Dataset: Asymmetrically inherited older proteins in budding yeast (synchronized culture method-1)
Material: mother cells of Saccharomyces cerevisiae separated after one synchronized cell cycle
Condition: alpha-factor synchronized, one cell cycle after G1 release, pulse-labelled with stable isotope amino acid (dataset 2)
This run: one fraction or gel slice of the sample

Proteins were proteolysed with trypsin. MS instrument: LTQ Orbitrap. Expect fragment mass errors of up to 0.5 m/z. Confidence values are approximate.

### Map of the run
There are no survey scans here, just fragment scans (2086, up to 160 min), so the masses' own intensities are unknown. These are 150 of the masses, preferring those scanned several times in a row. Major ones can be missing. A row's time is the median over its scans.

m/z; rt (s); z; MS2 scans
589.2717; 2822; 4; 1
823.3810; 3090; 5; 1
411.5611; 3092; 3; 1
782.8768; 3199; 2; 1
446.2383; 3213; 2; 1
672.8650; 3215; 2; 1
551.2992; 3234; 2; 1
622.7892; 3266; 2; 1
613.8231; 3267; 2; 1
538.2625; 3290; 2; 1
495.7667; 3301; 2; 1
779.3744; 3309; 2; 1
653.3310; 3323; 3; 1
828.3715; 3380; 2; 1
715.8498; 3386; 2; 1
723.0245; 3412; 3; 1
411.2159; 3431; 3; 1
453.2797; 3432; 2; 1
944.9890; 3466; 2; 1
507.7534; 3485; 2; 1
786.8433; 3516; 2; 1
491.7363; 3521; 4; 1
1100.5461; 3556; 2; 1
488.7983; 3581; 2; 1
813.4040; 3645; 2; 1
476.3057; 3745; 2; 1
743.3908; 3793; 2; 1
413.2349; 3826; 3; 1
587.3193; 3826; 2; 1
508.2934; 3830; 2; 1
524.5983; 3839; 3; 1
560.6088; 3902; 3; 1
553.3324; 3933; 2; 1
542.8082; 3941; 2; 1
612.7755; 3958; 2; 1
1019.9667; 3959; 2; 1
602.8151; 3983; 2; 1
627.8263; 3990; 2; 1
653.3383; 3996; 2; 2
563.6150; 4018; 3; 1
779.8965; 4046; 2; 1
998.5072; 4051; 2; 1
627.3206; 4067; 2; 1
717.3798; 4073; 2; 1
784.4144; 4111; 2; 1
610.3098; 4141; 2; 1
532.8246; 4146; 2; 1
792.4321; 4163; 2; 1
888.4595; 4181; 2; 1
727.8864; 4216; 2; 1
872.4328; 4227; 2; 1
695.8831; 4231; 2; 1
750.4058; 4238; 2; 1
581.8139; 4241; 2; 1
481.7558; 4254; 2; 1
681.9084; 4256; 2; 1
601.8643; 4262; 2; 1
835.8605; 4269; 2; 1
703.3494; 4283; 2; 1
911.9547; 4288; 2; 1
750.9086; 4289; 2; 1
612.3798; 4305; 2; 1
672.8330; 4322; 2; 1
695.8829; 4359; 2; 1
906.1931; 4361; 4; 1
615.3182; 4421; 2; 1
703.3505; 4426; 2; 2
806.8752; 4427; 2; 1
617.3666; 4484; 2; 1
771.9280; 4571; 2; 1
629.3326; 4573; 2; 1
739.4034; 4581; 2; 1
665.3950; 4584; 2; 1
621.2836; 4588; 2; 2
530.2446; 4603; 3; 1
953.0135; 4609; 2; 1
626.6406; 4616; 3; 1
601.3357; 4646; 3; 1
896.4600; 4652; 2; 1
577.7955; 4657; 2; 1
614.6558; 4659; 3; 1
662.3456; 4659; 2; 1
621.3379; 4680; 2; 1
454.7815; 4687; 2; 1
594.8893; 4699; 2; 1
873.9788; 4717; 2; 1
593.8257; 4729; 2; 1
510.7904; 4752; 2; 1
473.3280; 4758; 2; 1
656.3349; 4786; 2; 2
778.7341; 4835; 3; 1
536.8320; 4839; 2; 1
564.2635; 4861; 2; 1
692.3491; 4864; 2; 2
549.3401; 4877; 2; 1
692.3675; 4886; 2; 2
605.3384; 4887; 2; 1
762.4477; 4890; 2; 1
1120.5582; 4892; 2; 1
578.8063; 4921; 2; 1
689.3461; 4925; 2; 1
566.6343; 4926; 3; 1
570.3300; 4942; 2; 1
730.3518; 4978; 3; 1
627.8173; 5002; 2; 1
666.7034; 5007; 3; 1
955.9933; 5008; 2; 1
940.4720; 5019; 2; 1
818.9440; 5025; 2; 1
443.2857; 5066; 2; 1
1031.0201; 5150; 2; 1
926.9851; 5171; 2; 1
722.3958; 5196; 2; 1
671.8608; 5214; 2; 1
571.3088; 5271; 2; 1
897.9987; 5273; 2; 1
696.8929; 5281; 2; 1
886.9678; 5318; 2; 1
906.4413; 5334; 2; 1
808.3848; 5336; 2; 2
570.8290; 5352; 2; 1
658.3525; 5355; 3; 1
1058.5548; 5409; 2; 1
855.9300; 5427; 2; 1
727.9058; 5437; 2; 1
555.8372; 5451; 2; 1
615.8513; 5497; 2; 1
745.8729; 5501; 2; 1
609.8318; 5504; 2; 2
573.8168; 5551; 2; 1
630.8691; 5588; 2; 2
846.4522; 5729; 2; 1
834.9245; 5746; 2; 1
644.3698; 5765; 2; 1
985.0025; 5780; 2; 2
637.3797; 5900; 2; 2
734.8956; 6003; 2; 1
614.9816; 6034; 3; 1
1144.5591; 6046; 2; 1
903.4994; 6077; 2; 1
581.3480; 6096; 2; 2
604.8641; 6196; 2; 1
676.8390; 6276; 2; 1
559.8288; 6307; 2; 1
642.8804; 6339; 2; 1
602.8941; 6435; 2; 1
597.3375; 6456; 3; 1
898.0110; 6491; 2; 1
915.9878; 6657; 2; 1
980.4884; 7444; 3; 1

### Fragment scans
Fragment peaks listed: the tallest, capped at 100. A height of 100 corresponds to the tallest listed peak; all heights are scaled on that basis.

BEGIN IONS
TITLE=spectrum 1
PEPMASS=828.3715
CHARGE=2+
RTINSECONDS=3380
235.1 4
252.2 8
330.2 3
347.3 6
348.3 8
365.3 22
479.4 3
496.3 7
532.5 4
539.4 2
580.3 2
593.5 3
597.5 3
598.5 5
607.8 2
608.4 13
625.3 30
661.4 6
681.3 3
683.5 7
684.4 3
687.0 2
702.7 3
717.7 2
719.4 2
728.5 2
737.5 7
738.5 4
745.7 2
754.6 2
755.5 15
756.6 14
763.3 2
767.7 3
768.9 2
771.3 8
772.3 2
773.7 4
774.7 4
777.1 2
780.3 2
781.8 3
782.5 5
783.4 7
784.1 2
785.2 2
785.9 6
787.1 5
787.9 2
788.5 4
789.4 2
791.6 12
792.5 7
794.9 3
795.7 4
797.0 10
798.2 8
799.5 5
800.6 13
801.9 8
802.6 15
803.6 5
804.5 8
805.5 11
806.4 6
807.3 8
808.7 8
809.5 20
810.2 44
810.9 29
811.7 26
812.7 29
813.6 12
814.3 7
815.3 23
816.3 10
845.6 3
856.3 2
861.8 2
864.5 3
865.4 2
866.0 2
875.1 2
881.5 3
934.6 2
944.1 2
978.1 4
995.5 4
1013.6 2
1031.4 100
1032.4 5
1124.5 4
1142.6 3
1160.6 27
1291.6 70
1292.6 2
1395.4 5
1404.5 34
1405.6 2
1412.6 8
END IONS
Annotated peaks: 661.4 (y5+) | 1031.4 (y8+) | 1160.6 (y9+) | 1291.6 (y10+) | 1404.5 (y11+) | 252.2 (b2+) | 365.3 (b3+) | 496.3 (b4+) | 625.3 (b5+) | 995.5 (b8+) | 1124.5 (b9+) | 1412.6 (b11+) | 755.5 (b12++) | 1142.6 (y9-H2O+) | 235.1 (b2-NH3+) | 347.3 (b3-H2O+) | 348.3 (b3-NH3+) | 608.4 (b5-NH3+) | 864.5 (b7-H2O+) | 597.5 (a5+) | 1032.4 (y8+ isotope) | 1292.6 (y10+ isotope) | 1405.6 (y11+ isotope)
What it could be:
- NHIMEPC[Carbamidomethyl]IEC[Carbamidomethyl]QPK [99%]
From: RING-box protein HRT1 (HRT1, Q08273)

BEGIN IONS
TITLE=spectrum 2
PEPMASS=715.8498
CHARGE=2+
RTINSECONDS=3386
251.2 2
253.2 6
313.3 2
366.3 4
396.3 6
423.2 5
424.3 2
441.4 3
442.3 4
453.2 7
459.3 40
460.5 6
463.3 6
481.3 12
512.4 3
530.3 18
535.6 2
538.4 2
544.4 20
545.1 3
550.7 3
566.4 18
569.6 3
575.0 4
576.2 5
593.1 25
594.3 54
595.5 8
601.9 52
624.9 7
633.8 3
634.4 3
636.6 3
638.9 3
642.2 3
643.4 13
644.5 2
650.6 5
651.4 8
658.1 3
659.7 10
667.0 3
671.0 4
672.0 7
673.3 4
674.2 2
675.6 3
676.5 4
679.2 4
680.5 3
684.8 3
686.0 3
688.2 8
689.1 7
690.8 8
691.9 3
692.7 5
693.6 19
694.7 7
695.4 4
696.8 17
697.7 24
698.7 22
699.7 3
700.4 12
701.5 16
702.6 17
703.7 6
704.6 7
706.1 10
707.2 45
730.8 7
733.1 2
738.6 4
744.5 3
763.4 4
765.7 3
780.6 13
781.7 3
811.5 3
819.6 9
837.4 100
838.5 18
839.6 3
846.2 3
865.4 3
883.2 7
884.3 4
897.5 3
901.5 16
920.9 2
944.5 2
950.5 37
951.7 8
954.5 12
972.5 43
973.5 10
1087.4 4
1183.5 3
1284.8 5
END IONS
Annotated peaks: 459.3 (y4+) | 530.3 (y5+) | 693.6 (y6+) | 780.6 (y7+) | 837.4 (y8+) | 950.5 (y9+) | 544.4 (y10++) | 601.9 (y11++) | 659.7 (y12++) | 481.3 (b4+) | 594.3 (b5+) | 651.4 (b6+) | 901.5 (b8+) | 972.5 (b9+) | 1183.5 (b11+) | 442.3 (y4-NH3+) | 512.4 (y5-H2O+) | 463.3 (b4-H2O+) | 576.2 (b5-H2O+) | 954.5 (b9-H2O+) | 453.2 (a4+) | 566.4 (a5+) | 944.5 (a9+) | 707.2 (prec-H2O++) | 460.5 (y4+ isotope) | 595.5 (b5+ isotope) | 694.7 (y6+ isotope) | 781.7 (y7+ isotope) | 838.5 (y8+ isotope) | 951.7 (y9+ isotope) | 973.5 (b9+ isotope)
What it could be:
- IDDHLGSYAPNTK [99%]
From: Rho GDP-dissociation inhibitor (RDI1, Q12434)

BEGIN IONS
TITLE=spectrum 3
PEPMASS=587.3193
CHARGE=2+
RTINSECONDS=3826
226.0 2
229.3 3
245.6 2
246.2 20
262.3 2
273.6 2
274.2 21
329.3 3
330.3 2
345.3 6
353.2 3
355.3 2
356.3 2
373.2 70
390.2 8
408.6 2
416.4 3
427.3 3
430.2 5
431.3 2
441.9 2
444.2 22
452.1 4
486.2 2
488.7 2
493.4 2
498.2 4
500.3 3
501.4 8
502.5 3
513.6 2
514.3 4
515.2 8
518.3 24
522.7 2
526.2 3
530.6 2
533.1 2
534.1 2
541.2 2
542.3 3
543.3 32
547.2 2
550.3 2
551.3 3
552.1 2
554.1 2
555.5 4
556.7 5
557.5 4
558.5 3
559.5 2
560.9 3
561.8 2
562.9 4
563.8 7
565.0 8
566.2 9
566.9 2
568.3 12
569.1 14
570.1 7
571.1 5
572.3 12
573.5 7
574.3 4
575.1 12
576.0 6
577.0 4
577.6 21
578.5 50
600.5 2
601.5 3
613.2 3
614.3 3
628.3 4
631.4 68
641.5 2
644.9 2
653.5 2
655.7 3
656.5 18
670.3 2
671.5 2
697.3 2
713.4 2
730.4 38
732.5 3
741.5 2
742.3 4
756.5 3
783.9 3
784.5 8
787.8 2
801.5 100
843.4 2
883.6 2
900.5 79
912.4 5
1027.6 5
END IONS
Annotated peaks: 262.3 (y2+) | 390.2 (y3+) | 518.3 (y4+) | 631.4 (y5+) | 730.4 (y6+) | 801.5 (y7+) | 900.5 (y8+) | 274.2 (b2+) | 373.2 (b3+) | 444.2 (b4+) | 543.3 (b5+) | 656.5 (b6+) | 784.5 (b7+) | 912.4 (b8+) | 1027.6 (b9+) | 500.3 (y4-H2O+) | 713.4 (y6-NH3+) | 246.2 (a2+) | 345.3 (a3+) | 578.5 (prec-H2O++)
What it could be:
- C[Carbamidomethyl]LVAVIQQDK [99%]
From: Signal recognition particle subunit SRP72 (SRP72, P38688)

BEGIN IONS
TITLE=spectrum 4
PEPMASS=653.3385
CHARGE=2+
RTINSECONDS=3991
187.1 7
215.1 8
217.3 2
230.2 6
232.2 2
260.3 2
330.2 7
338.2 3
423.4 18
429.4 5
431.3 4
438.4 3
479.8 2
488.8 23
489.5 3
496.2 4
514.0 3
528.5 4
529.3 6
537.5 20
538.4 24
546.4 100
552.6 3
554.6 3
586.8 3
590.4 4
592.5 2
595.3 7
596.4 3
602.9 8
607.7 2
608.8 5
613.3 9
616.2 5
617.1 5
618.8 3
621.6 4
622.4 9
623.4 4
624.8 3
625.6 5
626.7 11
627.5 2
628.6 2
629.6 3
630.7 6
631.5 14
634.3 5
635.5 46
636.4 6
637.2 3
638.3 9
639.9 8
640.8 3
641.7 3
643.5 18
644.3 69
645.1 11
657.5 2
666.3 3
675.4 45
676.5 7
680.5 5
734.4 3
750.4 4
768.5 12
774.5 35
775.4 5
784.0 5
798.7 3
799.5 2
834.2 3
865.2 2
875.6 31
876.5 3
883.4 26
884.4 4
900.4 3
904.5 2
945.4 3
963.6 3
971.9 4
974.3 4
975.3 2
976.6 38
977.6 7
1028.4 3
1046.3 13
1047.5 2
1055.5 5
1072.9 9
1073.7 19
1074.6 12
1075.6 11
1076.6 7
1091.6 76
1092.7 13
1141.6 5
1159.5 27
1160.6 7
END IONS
Annotated peaks: 260.3 (y2+) | 423.4 (y3+) | 538.4 (y4+) | 675.4 (y5+) | 774.5 (y6+) | 875.6 (y7+) | 976.6 (y8+) | 488.8 (y8++) | 1091.6 (y9+) | 546.4 (y9++) | 602.9 (y10++) | 215.1 (b2+) | 330.2 (b3+) | 431.3 (b4+) | 631.5 (b6+) | 768.5 (b7+) | 883.4 (b8+) | 1046.3 (b9+) | 1159.5 (b10+) | 1073.7 (y9-H2O+) | 537.5 (y9-H2O++) | 613.3 (b6-H2O+) | 750.4 (b7-H2O+) | 1028.4 (b9-H2O+) | 1141.6 (b10-H2O+) | 644.3 (prec-H2O++) | 676.5 (y5+ isotope) | 775.4 (y6+ isotope) | 876.5 (y7+ isotope) | 884.4 (b8+ isotope) | 977.6 (y8+ isotope) | 1047.5 (b9+ isotope) | 1074.6 (y9-H2O+ isotope) | 1092.7 (y9+ isotope) | 1160.6 (b10+ isotope)
What it could be:
- TLDTTVHDYLK [99%]
From: Protein SEY1 (SEY1, Q99287)

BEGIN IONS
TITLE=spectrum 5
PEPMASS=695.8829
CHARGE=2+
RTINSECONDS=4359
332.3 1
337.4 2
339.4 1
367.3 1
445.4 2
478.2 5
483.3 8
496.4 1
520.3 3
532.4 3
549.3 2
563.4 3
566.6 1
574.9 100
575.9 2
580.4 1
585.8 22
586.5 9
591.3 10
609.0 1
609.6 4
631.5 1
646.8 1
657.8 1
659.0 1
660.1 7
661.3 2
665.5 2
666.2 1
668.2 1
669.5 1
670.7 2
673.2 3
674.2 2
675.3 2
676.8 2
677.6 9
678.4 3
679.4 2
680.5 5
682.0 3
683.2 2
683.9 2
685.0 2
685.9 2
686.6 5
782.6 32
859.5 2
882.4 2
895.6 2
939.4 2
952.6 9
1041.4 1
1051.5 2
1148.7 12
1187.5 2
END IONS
Annotated peaks: 532.4 (y5+) | 782.6 (y7+) | 895.6 (y8+) | 952.6 (y9+) | 1148.7 (y11+) | 574.9 (y11++) | 609.6 (b6+)
What it could be:
- EIPVGISYSIQGK [99%]
From: Adenylosuccinate synthetase (ADE12, P80210)

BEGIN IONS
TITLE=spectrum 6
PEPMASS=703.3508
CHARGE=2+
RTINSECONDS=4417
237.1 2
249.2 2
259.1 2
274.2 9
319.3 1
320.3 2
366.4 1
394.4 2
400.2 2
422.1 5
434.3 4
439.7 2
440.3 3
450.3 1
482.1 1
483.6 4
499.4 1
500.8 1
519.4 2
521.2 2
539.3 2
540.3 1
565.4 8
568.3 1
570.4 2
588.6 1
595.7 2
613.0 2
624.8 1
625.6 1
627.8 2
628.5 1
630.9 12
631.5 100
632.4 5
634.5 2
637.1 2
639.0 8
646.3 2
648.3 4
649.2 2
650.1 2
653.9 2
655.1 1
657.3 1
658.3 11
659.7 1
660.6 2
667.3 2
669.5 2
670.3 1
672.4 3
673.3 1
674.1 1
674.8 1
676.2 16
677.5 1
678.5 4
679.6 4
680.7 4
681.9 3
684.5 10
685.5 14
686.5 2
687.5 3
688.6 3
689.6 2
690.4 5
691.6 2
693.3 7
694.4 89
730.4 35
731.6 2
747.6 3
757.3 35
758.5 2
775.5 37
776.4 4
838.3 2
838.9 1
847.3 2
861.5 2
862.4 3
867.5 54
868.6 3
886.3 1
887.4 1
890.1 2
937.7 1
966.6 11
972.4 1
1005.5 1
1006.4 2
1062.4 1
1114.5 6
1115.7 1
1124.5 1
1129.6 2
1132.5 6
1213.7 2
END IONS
Annotated peaks: 274.2 (y2+) | 631.5 (y5+) | 730.4 (y6+) | 867.5 (y7+) | 434.3 (y7++) | 966.6 (y8+) | 565.4 (y9++) | 639.0 (y10++) | 440.3 (b3+) | 539.3 (b4+) | 676.2 (b5+) | 775.5 (b6+) | 1132.5 (b9+) | 422.1 (b3-H2O+) | 658.3 (b5-H2O+) | 757.3 (b6-H2O+) | 1114.5 (b9-H2O+) | 648.3 (a5+) | 694.4 (prec-H2O++) | 540.3 (b4+ isotope) | 632.4 (y5+ isotope) | 731.6 (y6+ isotope) | 758.5 (b6-H2O+ isotope) | 776.4 (b6+ isotope) | 868.6 (y7+ isotope) | 1115.7 (b9-H2O+ isotope)
What it could be:
- EFYVHVPMEVR [99%]
From: D-arabinono-1,4-lactone oxidase (ALO1, P54783)

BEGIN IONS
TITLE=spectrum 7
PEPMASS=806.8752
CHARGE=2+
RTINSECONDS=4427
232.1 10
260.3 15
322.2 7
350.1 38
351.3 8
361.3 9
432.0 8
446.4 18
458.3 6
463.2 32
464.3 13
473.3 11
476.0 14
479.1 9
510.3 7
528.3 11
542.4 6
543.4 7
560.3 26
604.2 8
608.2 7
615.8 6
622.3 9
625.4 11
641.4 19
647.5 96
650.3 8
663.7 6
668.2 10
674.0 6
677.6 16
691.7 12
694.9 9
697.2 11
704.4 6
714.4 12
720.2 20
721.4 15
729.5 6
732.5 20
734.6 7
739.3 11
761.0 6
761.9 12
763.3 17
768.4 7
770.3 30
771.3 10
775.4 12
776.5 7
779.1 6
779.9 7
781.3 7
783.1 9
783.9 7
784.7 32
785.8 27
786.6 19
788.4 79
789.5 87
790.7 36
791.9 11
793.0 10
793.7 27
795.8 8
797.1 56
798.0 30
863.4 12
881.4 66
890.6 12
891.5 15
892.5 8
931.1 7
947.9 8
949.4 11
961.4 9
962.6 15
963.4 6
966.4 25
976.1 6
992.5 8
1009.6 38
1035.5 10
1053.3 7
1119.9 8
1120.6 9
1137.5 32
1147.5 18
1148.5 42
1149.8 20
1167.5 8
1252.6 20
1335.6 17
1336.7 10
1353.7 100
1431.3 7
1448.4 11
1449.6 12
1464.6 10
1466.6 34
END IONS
Annotated peaks: 260.3 (y2+) | 446.4 (y3+) | 560.3 (y4+) | 647.5 (y5+) | 881.4 (y7+) | 1009.6 (y8+) | 1137.5 (y9+) | 1252.6 (y10+) | 1353.7 (y11+) | 677.6 (y11++) | 361.3 (b3+) | 476.0 (b4+) | 604.2 (b5+) | 966.4 (b8+) | 1053.3 (b9+) | 1167.5 (b10+) | 1466.6 (b12+) | 542.4 (y4-H2O+) | 543.4 (y4-NH3+) | 863.4 (y7-H2O+) | 992.5 (y8-NH3+) | 1120.6 (y9-NH3+) | 458.3 (b4-H2O+) | 714.4 (b6-H2O+) | 949.4 (b8-NH3+) | 1035.5 (b9-H2O+) | 1449.6 (b12-NH3+) | 232.1 (a2+) | 704.4 (a6+) | 1335.6 (b11-H2O+ or y11-H2O+)
What it could be:
- C[Carbamidomethyl]VTDQQAYSNWLK [99%]
From: Uncharacterized protein YKL023W (YKL023W, P36103)

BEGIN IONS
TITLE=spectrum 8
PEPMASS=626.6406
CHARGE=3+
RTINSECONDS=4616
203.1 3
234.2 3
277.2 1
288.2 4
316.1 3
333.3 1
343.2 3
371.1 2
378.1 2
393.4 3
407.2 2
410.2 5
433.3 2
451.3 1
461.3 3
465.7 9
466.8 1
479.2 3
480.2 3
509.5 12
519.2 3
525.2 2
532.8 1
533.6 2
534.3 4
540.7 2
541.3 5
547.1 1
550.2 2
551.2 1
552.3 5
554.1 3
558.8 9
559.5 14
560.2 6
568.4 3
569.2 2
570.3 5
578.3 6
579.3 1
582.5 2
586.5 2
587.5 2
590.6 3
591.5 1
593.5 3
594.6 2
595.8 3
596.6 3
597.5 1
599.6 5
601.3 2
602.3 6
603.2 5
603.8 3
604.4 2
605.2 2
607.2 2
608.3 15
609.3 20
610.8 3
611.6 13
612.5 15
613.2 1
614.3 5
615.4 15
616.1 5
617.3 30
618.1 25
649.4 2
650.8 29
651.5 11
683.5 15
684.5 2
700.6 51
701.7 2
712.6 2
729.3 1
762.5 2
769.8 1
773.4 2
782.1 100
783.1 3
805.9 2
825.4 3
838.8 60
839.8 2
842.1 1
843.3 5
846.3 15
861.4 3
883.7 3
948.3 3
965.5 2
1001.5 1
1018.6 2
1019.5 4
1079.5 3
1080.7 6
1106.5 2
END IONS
Annotated peaks: 234.2 (y2+) | 509.5 (y9++) | 615.4 (y11++) | 650.8 (y12++) | 700.6 (y13++) | 782.1 (y14++) | 838.8 (y15++) | 203.1 (b2+) | 316.1 (b3+) | 479.2 (b4+) | 578.3 (b5+) | 649.4 (b6+) | 762.5 (b7+) | 861.4 (b8+) | 288.2 (a3+) | 465.7 (y8++ or b9-H2O++) | 558.8 (y10++ or b11-H2O++) | 579.3 (b5+ isotope)
What it could be:
- SDIYVAIVSDAHNVC[Carbamidomethyl]SK [98%]
From: Rab GDP-dissociation inhibitor (GDI1, P39958)

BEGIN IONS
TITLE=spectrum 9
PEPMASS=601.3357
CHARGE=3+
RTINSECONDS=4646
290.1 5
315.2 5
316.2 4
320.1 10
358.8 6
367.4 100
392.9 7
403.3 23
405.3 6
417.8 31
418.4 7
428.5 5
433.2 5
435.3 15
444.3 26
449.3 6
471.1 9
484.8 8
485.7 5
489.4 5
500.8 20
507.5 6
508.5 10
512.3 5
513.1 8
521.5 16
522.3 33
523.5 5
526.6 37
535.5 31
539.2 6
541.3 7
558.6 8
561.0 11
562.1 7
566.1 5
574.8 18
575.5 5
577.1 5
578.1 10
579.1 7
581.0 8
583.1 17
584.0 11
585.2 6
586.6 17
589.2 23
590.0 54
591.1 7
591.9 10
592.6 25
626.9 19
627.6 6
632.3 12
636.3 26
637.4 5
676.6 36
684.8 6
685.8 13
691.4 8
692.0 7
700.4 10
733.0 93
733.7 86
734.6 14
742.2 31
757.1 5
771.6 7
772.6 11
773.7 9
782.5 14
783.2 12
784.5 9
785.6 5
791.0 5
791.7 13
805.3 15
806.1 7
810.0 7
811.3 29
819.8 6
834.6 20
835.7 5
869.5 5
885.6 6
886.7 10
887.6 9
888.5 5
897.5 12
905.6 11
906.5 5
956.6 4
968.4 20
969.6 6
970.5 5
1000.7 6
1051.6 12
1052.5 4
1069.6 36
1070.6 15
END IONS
Annotated peaks: 522.3 (y4+) | 636.3 (y5+) | 733.7 (y6+) | 367.4 (y6++) | 834.6 (y7+) | 417.8 (y7++) | 905.6 (y8+) | 685.8 (y12++) | 742.2 (y13++) | 791.7 (y14++) | 320.1 (b3+) | 433.2 (b4+) | 897.5 (b8+) | 449.3 (b8++) | 968.4 (b9+) | 484.8 (b9++) | 1069.6 (b10+) | 535.5 (b10++) | 574.8 (b11-H2O++) | 637.4 (y5+ isotope) | 734.6 (y6+ isotope) | 835.7 (y7+ isotope) | 906.5 (y8+ isotope) | 969.6 (b9+ isotope) | 1070.6 (b10+ isotope)
What it could be:
- YGVIVHDIATPNLIDR[Label:13C(6)] [99%]
From: Mannose-1-phosphate guanyltransferase (PSA1, P41940)

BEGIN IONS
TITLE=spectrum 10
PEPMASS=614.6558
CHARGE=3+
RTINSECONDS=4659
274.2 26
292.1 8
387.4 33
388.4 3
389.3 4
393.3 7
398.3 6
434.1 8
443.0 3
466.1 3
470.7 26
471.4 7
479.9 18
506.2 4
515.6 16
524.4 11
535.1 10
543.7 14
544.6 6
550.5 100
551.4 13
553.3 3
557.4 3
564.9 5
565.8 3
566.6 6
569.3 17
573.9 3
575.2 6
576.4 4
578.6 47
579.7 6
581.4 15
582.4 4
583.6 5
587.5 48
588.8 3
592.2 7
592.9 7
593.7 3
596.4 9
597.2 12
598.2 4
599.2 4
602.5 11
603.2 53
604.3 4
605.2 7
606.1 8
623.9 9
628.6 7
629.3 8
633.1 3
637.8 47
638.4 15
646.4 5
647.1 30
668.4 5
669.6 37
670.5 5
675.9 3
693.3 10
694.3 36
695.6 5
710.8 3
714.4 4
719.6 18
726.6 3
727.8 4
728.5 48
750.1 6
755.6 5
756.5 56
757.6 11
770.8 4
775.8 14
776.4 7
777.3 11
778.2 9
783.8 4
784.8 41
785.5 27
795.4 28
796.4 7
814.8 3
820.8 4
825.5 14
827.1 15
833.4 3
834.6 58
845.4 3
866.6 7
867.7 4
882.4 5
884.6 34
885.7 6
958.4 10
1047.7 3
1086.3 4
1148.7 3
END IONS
Annotated peaks: 393.3 (y3+) | 669.6 (y5+) | 756.5 (y6+) | 884.6 (y7+) | 1047.7 (y8+) | 524.4 (y8++) | 1148.7 (y9+) | 581.4 (b5+) | 694.3 (b6+) | 795.4 (b7+) | 398.3 (b7++) | 958.4 (b8+) | 479.9 (b8++) | 543.7 (b9++) | 587.5 (b10++) | 470.7 (b8-H2O++) | 582.4 (b5+ isotope) | 670.5 (y5+ isotope) | 757.6 (y6+ isotope) | 796.4 (b7+ isotope) | 885.7 (y7+ isotope)
What it could be:
- NHDDVITYQSLYIVR[Label:13C(6)] [99%]
From: Protein transport protein SEC24 (SEC24, P40482)

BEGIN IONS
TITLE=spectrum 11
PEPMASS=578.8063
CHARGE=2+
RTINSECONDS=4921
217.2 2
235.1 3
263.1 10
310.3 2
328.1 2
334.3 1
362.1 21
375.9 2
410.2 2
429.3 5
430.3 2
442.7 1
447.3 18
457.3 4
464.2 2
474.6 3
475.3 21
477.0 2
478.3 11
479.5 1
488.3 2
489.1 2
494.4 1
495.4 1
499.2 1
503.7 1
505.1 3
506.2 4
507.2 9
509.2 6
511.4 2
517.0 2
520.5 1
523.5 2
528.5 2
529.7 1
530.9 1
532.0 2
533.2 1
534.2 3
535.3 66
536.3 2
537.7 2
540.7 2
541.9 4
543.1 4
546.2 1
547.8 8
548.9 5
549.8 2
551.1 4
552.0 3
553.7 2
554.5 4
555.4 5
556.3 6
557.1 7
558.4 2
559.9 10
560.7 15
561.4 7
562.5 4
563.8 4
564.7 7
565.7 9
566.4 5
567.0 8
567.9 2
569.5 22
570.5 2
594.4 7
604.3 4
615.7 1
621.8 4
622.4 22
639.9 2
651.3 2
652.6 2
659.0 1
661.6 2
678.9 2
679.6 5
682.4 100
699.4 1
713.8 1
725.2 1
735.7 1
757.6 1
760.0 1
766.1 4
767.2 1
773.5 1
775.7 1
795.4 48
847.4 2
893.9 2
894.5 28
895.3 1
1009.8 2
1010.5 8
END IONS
Annotated peaks: 478.3 (y4+) | 535.3 (y5+) | 682.4 (y6+) | 795.4 (y7+) | 894.5 (y8+) | 263.1 (b2+) | 362.1 (b3+) | 475.3 (b4+) | 622.4 (b5+) | 1010.5 (b9+) | 457.3 (b4-H2O+) | 604.3 (b5-H2O+) | 235.1 (a2+) | 447.3 (a4+) | 594.4 (a5+) | 479.5 (y4+ isotope) | 536.3 (y5+ isotope)
What it could be:
- FDVIFGPAYK [99%]
From: Orotate phosphoribosyltransferase 1 (URA5, P13298) (or a close relative)

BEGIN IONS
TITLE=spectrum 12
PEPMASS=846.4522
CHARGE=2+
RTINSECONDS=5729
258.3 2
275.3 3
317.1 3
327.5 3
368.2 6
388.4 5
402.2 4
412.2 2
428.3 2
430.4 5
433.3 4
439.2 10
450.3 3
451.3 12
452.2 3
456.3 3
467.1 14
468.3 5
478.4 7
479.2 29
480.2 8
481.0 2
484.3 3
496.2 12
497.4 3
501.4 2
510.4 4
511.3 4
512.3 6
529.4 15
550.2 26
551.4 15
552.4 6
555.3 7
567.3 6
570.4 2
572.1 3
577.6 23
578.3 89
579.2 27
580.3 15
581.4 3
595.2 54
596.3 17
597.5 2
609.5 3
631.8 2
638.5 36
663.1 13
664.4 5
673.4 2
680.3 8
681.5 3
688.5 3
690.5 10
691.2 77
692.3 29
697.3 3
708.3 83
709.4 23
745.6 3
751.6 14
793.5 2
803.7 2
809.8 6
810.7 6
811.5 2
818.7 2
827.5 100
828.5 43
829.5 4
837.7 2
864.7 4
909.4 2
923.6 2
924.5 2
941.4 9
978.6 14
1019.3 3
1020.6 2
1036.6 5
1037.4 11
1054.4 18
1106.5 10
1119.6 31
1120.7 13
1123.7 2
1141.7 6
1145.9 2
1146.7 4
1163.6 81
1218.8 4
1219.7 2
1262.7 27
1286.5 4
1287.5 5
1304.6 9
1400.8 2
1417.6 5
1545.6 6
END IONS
Annotated peaks: 275.3 (y2+) | 388.4 (y3+) | 551.4 (y4+) | 638.5 (y5+) | 751.6 (y6+) | 864.7 (y7+) | 978.6 (y8+) | 1106.5 (y9+) | 1163.6 (y10+) | 1262.7 (y11+) | 688.5 (y12++) | 745.6 (y13++) | 317.1 (b3+) | 430.4 (b4+) | 529.4 (b5+) | 941.4 (b9+) | 1054.4 (b10+) | 1141.7 (b11+) | 1304.6 (b12+) | 258.3 (y2-NH3+) | 1145.9 (y10-H2O+) | 1146.7 (y10-NH3+) | 412.2 (b4-H2O+) | 512.3 (b5-NH3+) | 923.6 (b9-H2O+) | 924.5 (b9-NH3+) | 1036.6 (b10-H2O+) | 1123.7 (b11-H2O+) | 1400.8 (b13-NH3+) | 501.4 (a5+) | 552.4 (y4+ isotope)
What it could be:
- DSNLVGQNIISYLQK [99%]
From: Coatomer subunit alpha (COP1, P53622)

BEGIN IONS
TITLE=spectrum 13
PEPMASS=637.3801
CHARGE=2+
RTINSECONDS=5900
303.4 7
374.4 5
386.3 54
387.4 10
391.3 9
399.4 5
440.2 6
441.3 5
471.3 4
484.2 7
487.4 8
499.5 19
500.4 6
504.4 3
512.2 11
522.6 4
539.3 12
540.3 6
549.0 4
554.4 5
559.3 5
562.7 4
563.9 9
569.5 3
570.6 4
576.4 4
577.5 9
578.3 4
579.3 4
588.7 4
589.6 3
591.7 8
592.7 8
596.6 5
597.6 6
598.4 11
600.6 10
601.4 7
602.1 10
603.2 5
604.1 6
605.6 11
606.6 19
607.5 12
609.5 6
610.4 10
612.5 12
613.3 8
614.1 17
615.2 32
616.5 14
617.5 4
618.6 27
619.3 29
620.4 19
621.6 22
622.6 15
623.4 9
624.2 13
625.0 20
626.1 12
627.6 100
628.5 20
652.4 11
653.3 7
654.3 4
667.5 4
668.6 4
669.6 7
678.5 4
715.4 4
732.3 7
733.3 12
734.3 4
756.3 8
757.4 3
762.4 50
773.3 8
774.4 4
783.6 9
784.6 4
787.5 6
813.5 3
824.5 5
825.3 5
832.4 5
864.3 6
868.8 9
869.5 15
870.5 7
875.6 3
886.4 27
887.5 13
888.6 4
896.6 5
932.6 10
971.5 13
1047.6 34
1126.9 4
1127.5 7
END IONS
Annotated peaks: 303.4 (y3+) | 374.4 (y4+) | 487.4 (y5+) | 615.2 (y6+) | 762.4 (y7+) | 875.6 (y8+) | 932.6 (y9+) | 1047.6 (y10+) | 512.2 (b5+) | 787.5 (b7+) | 971.5 (b9+) | 1127.5 (b11+) | 598.4 (y6-NH3+) | 484.2 (a5+)
What it could be:
- ILDGIFQIAGVK [99%]
From: Histidine--tRNA ligase, mitochondrial (HTS1, P07263)

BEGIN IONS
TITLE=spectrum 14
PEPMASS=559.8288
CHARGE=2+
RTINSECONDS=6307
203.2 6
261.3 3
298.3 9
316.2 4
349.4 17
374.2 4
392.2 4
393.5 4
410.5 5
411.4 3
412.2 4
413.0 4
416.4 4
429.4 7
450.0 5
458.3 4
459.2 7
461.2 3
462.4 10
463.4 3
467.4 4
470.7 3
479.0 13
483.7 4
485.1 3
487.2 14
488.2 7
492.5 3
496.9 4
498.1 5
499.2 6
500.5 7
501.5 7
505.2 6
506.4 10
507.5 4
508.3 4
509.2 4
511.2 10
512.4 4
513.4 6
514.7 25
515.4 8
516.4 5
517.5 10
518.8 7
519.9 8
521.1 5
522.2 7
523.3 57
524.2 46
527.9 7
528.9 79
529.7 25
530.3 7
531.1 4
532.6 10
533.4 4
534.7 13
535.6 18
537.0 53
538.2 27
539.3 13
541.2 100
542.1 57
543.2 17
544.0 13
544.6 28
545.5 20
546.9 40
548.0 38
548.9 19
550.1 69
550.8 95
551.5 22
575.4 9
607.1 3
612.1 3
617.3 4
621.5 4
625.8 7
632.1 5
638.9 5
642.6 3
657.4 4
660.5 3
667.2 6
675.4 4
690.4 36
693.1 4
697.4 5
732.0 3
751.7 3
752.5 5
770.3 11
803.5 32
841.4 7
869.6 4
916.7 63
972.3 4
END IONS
Annotated peaks: 349.4 (y3+) | 462.4 (y4+) | 575.4 (y5+) | 690.4 (y6+) | 803.5 (y7+) | 916.7 (y8+) | 203.2 (b2+) | 316.2 (b3+) | 429.4 (b4+) | 544.6 (b5+) | 657.4 (b6+) | 770.3 (b7+) | 298.3 (b3-H2O+) | 752.5 (b7-H2O+) | 550.8 (prec-H2O++) | 463.4 (y4+ isotope)
What it could be:
- TTLLDILAMK [99%]
From: Probable ATP-dependent permease (ADP1, P25371)

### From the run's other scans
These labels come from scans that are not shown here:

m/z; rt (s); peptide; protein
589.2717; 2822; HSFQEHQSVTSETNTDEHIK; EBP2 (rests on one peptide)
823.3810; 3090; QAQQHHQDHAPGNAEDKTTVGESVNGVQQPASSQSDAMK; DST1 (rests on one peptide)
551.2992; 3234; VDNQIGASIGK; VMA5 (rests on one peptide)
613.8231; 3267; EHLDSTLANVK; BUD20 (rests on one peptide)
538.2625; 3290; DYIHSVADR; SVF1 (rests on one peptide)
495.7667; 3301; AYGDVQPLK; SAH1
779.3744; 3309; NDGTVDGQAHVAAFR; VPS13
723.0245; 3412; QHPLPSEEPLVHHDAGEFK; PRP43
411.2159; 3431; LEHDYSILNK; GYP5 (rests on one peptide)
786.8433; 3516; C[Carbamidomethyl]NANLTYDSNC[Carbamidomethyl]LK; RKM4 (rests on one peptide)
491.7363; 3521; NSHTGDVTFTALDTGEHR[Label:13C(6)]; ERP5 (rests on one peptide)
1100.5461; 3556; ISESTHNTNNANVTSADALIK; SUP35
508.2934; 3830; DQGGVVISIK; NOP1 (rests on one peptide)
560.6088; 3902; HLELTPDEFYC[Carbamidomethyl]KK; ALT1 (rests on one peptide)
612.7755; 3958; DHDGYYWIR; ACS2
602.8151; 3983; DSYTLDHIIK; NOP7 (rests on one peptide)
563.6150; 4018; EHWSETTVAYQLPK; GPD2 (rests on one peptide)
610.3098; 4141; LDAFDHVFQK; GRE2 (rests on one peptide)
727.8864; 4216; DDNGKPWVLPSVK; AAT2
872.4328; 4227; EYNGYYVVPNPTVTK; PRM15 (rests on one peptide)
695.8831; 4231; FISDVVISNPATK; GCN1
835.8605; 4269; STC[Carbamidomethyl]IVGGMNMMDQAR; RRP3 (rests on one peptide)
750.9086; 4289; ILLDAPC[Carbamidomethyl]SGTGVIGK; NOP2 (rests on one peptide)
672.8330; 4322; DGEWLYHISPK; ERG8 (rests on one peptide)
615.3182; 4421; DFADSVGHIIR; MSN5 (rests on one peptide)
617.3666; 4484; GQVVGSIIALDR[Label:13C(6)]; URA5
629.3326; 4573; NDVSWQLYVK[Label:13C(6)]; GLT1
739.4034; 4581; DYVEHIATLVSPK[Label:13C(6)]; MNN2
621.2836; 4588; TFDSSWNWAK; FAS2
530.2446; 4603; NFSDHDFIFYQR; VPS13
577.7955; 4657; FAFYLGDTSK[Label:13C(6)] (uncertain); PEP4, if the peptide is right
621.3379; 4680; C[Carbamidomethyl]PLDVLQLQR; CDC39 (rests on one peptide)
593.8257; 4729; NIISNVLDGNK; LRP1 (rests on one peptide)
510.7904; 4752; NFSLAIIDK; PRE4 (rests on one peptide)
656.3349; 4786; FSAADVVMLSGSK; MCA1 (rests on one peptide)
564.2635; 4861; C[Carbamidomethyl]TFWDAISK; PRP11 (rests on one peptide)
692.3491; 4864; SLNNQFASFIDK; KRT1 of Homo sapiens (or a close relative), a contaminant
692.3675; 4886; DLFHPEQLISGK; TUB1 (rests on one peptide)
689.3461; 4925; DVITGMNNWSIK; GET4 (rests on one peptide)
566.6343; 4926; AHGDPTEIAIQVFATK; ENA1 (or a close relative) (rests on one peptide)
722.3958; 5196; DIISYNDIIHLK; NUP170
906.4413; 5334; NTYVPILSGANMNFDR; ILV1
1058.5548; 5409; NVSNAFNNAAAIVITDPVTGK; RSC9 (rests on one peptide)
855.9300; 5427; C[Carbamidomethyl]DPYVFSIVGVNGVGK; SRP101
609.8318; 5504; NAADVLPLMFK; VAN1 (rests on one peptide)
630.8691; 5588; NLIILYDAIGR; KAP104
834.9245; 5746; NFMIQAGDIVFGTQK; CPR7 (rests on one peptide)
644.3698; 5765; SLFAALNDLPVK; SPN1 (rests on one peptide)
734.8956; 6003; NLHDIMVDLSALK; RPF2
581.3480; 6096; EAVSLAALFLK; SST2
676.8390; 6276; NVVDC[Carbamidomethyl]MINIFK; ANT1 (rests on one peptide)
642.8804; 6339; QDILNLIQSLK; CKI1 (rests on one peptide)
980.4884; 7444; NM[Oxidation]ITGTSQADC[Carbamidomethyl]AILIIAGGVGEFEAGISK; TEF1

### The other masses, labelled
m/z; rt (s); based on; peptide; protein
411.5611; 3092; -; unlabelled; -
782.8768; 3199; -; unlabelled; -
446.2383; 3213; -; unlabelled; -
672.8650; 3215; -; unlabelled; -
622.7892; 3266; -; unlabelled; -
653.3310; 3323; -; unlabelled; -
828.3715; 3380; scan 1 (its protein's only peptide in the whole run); NHIMEPC[Carbamidomethyl]IEC[Carbamidomethyl]QPK; HRT1 (rests on one peptide)
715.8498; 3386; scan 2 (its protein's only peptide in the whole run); IDDHLGSYAPNTK; RDI1 (rests on one peptide)
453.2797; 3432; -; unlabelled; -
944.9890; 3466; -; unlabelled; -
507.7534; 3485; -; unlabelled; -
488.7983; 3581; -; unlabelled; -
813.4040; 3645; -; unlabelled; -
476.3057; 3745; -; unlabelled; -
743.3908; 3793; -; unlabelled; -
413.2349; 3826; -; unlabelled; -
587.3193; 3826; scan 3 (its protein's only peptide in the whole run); C[Carbamidomethyl]LVAVIQQDK; SRP72 (rests on one peptide)
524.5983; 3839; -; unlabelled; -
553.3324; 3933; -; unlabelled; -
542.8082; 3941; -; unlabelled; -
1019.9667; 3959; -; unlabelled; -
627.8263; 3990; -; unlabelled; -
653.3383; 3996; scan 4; TLDTTVHDYLK; SEY1
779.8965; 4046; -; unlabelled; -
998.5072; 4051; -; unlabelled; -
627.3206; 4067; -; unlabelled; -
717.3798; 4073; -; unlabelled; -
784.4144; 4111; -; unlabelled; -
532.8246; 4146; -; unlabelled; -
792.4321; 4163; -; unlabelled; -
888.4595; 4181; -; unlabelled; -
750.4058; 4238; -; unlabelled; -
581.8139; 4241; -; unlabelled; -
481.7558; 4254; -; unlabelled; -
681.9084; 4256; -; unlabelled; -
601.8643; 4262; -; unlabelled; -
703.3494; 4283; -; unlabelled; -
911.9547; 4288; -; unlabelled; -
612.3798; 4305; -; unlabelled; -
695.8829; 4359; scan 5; EIPVGISYSIQGK; ADE12
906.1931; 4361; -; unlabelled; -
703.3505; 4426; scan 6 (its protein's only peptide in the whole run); EFYVHVPMEVR; ALO1 (rests on one peptide)
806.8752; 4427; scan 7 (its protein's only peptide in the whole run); C[Carbamidomethyl]VTDQQAYSNWLK; YKL023W (rests on one peptide)
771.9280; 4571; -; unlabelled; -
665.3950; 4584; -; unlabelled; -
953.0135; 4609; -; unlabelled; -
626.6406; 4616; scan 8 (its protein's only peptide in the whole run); SDIYVAIVSDAHNVC[Carbamidomethyl]SK; GDI1 (rests on one peptide)
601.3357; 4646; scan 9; YGVIVHDIATPNLIDR[Label:13C(6)]; PSA1
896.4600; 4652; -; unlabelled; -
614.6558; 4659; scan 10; NHDDVITYQSLYIVR[Label:13C(6)]; SEC24
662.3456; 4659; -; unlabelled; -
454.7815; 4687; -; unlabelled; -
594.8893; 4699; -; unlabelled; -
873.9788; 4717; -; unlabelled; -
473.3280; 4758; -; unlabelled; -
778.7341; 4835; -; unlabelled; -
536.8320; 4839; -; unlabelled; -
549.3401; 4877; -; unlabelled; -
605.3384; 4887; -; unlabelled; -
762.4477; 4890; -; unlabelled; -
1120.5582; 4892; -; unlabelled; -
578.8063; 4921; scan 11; FDVIFGPAYK; URA5 (or a close relative)
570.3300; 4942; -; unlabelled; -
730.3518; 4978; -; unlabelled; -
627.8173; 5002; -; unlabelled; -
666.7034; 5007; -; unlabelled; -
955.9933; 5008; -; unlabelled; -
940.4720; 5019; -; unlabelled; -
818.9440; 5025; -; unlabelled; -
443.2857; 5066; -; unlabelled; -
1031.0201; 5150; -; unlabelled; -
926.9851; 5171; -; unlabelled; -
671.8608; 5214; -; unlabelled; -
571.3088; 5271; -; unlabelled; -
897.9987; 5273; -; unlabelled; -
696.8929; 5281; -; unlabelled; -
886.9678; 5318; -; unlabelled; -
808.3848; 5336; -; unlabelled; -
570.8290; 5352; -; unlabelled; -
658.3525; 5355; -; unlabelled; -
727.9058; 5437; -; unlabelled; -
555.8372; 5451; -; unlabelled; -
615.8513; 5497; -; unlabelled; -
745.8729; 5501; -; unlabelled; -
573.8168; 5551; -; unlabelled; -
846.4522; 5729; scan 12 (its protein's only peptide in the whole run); DSNLVGQNIISYLQK; COP1 (rests on one peptide)
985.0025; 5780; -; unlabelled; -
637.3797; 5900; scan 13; ILDGIFQIAGVK; HTS1
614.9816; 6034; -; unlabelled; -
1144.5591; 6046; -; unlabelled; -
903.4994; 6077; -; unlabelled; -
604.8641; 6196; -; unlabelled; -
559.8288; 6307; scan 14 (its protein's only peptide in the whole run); TTLLDILAMK; ADP1 (rests on one peptide)
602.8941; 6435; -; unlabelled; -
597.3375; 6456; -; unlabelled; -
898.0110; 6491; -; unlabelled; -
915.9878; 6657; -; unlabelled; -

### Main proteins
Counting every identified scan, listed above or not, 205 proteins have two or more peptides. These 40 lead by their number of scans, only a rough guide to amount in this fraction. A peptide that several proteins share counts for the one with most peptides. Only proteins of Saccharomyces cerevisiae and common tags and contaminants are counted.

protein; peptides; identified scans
Phosphoglycerate kinase (PGK1, P00560); 3; 44
Alcohol dehydrogenase 1 (ADH1, P00330); 4; 32
Pyruvate decarboxylase isozyme 1 (PDC1, P06169); 3; 24
Heat shock protein SSA2 (SSA2, P10592); 2; 18
Heat shock protein SSA1 (SSA1, P10591); 6; 16
Fatty acid synthase subunit alpha (FAS2, P19097); 11; 14
Phosphoglycerate mutase 1 (GPM1, P00950); 4; 8
Small ribosomal subunit protein uS13A (RPS18A, P0CX55); 3; 8
Pyruvate kinase 1 (CDC19, P00549); 7; 7
Glutamate synthase [NADH] (GLT1, Q12680); 5; 7
Large ribosomal subunit protein uL14A (RPL23A, P0CX41); 2; 7
Transposon Ty1-DR6 Gag-Pol polyprotein (TY1B-DR6, P0C2I3) (or a close relative); 6; 6
Elongation factor 2 (EFT1, P32324); 6; 6
Adenosylhomocysteinase (SAH1, P39954); 6; 6
Bifunctional purine biosynthesis protein ADE16 (ADE16, P54113); 5; 6
Multifunctional protein URA2 (URA2, P07259); 5; 6
Tryptophan synthase (TRP5, P00931); 4; 6
Eukaryotic peptide chain release factor GTP-binding subunit (SUP35, P05453); 3; 6
Acetyl-CoA carboxylase (ACC1, Q00955); 5; 5
Importin subunit beta-4 (KAP123, P40069); 5; 5
FACT complex subunit SPT16 (SPT16, P32558); 5; 5
Fatty acid synthase subunit beta (FAS1, P07149); 5; 5
Phosphatidylinositol-3-phosphatase SAC1 (SAC1, P32368); 4; 5
Ribosome-associated molecular chaperone SSB2 (SSB2, P40150) (or a close relative); 4; 5
Heat shock protein 104 (HSP104, P31539); 4; 5
ATP-dependent molecular chaperone HSC82 (HSC82, P15108) (or a close relative); 4; 5
Non-selective voltage-gated ion channel 1 (POR1, P04840); 4; 5
Ketol-acid reductoisomerase, mitochondrial (ILV5, P06168); 4; 5
Peptidyl-prolyl cis-trans isomerase (CPR1, P14832); 3; 5
Protein transport protein SEC24 (SEC24, P40482); 3; 5
Mannose-1-phosphate guanyltransferase (PSA1, P41940); 3; 5
Alpha-1,2-mannosyltransferase MNN2 (MNN2, P38069); 3; 5
Glutamate--tRNA ligase, cytoplasmic (GUS1, P46655); 3; 5
Protein BMH1 (BMH1, P29311); 2; 5
Cell wall mannoprotein HSP150 (HSP150, P32478); 4; 4
S-adenosylmethionine synthase 2 (SAM2, P19358); 4; 4
ATP-dependent 6-phosphofructokinase subunit beta (PFK2, P16862); 4; 4
Coatomer subunit beta' (SEC27, P41811); 4; 4
Glucose-6-phosphate 1-dehydrogenase (ZWF1, P11412); 4; 4
ATP-dependent 6-phosphofructokinase subunit alpha (PFK1, P16861); 4; 4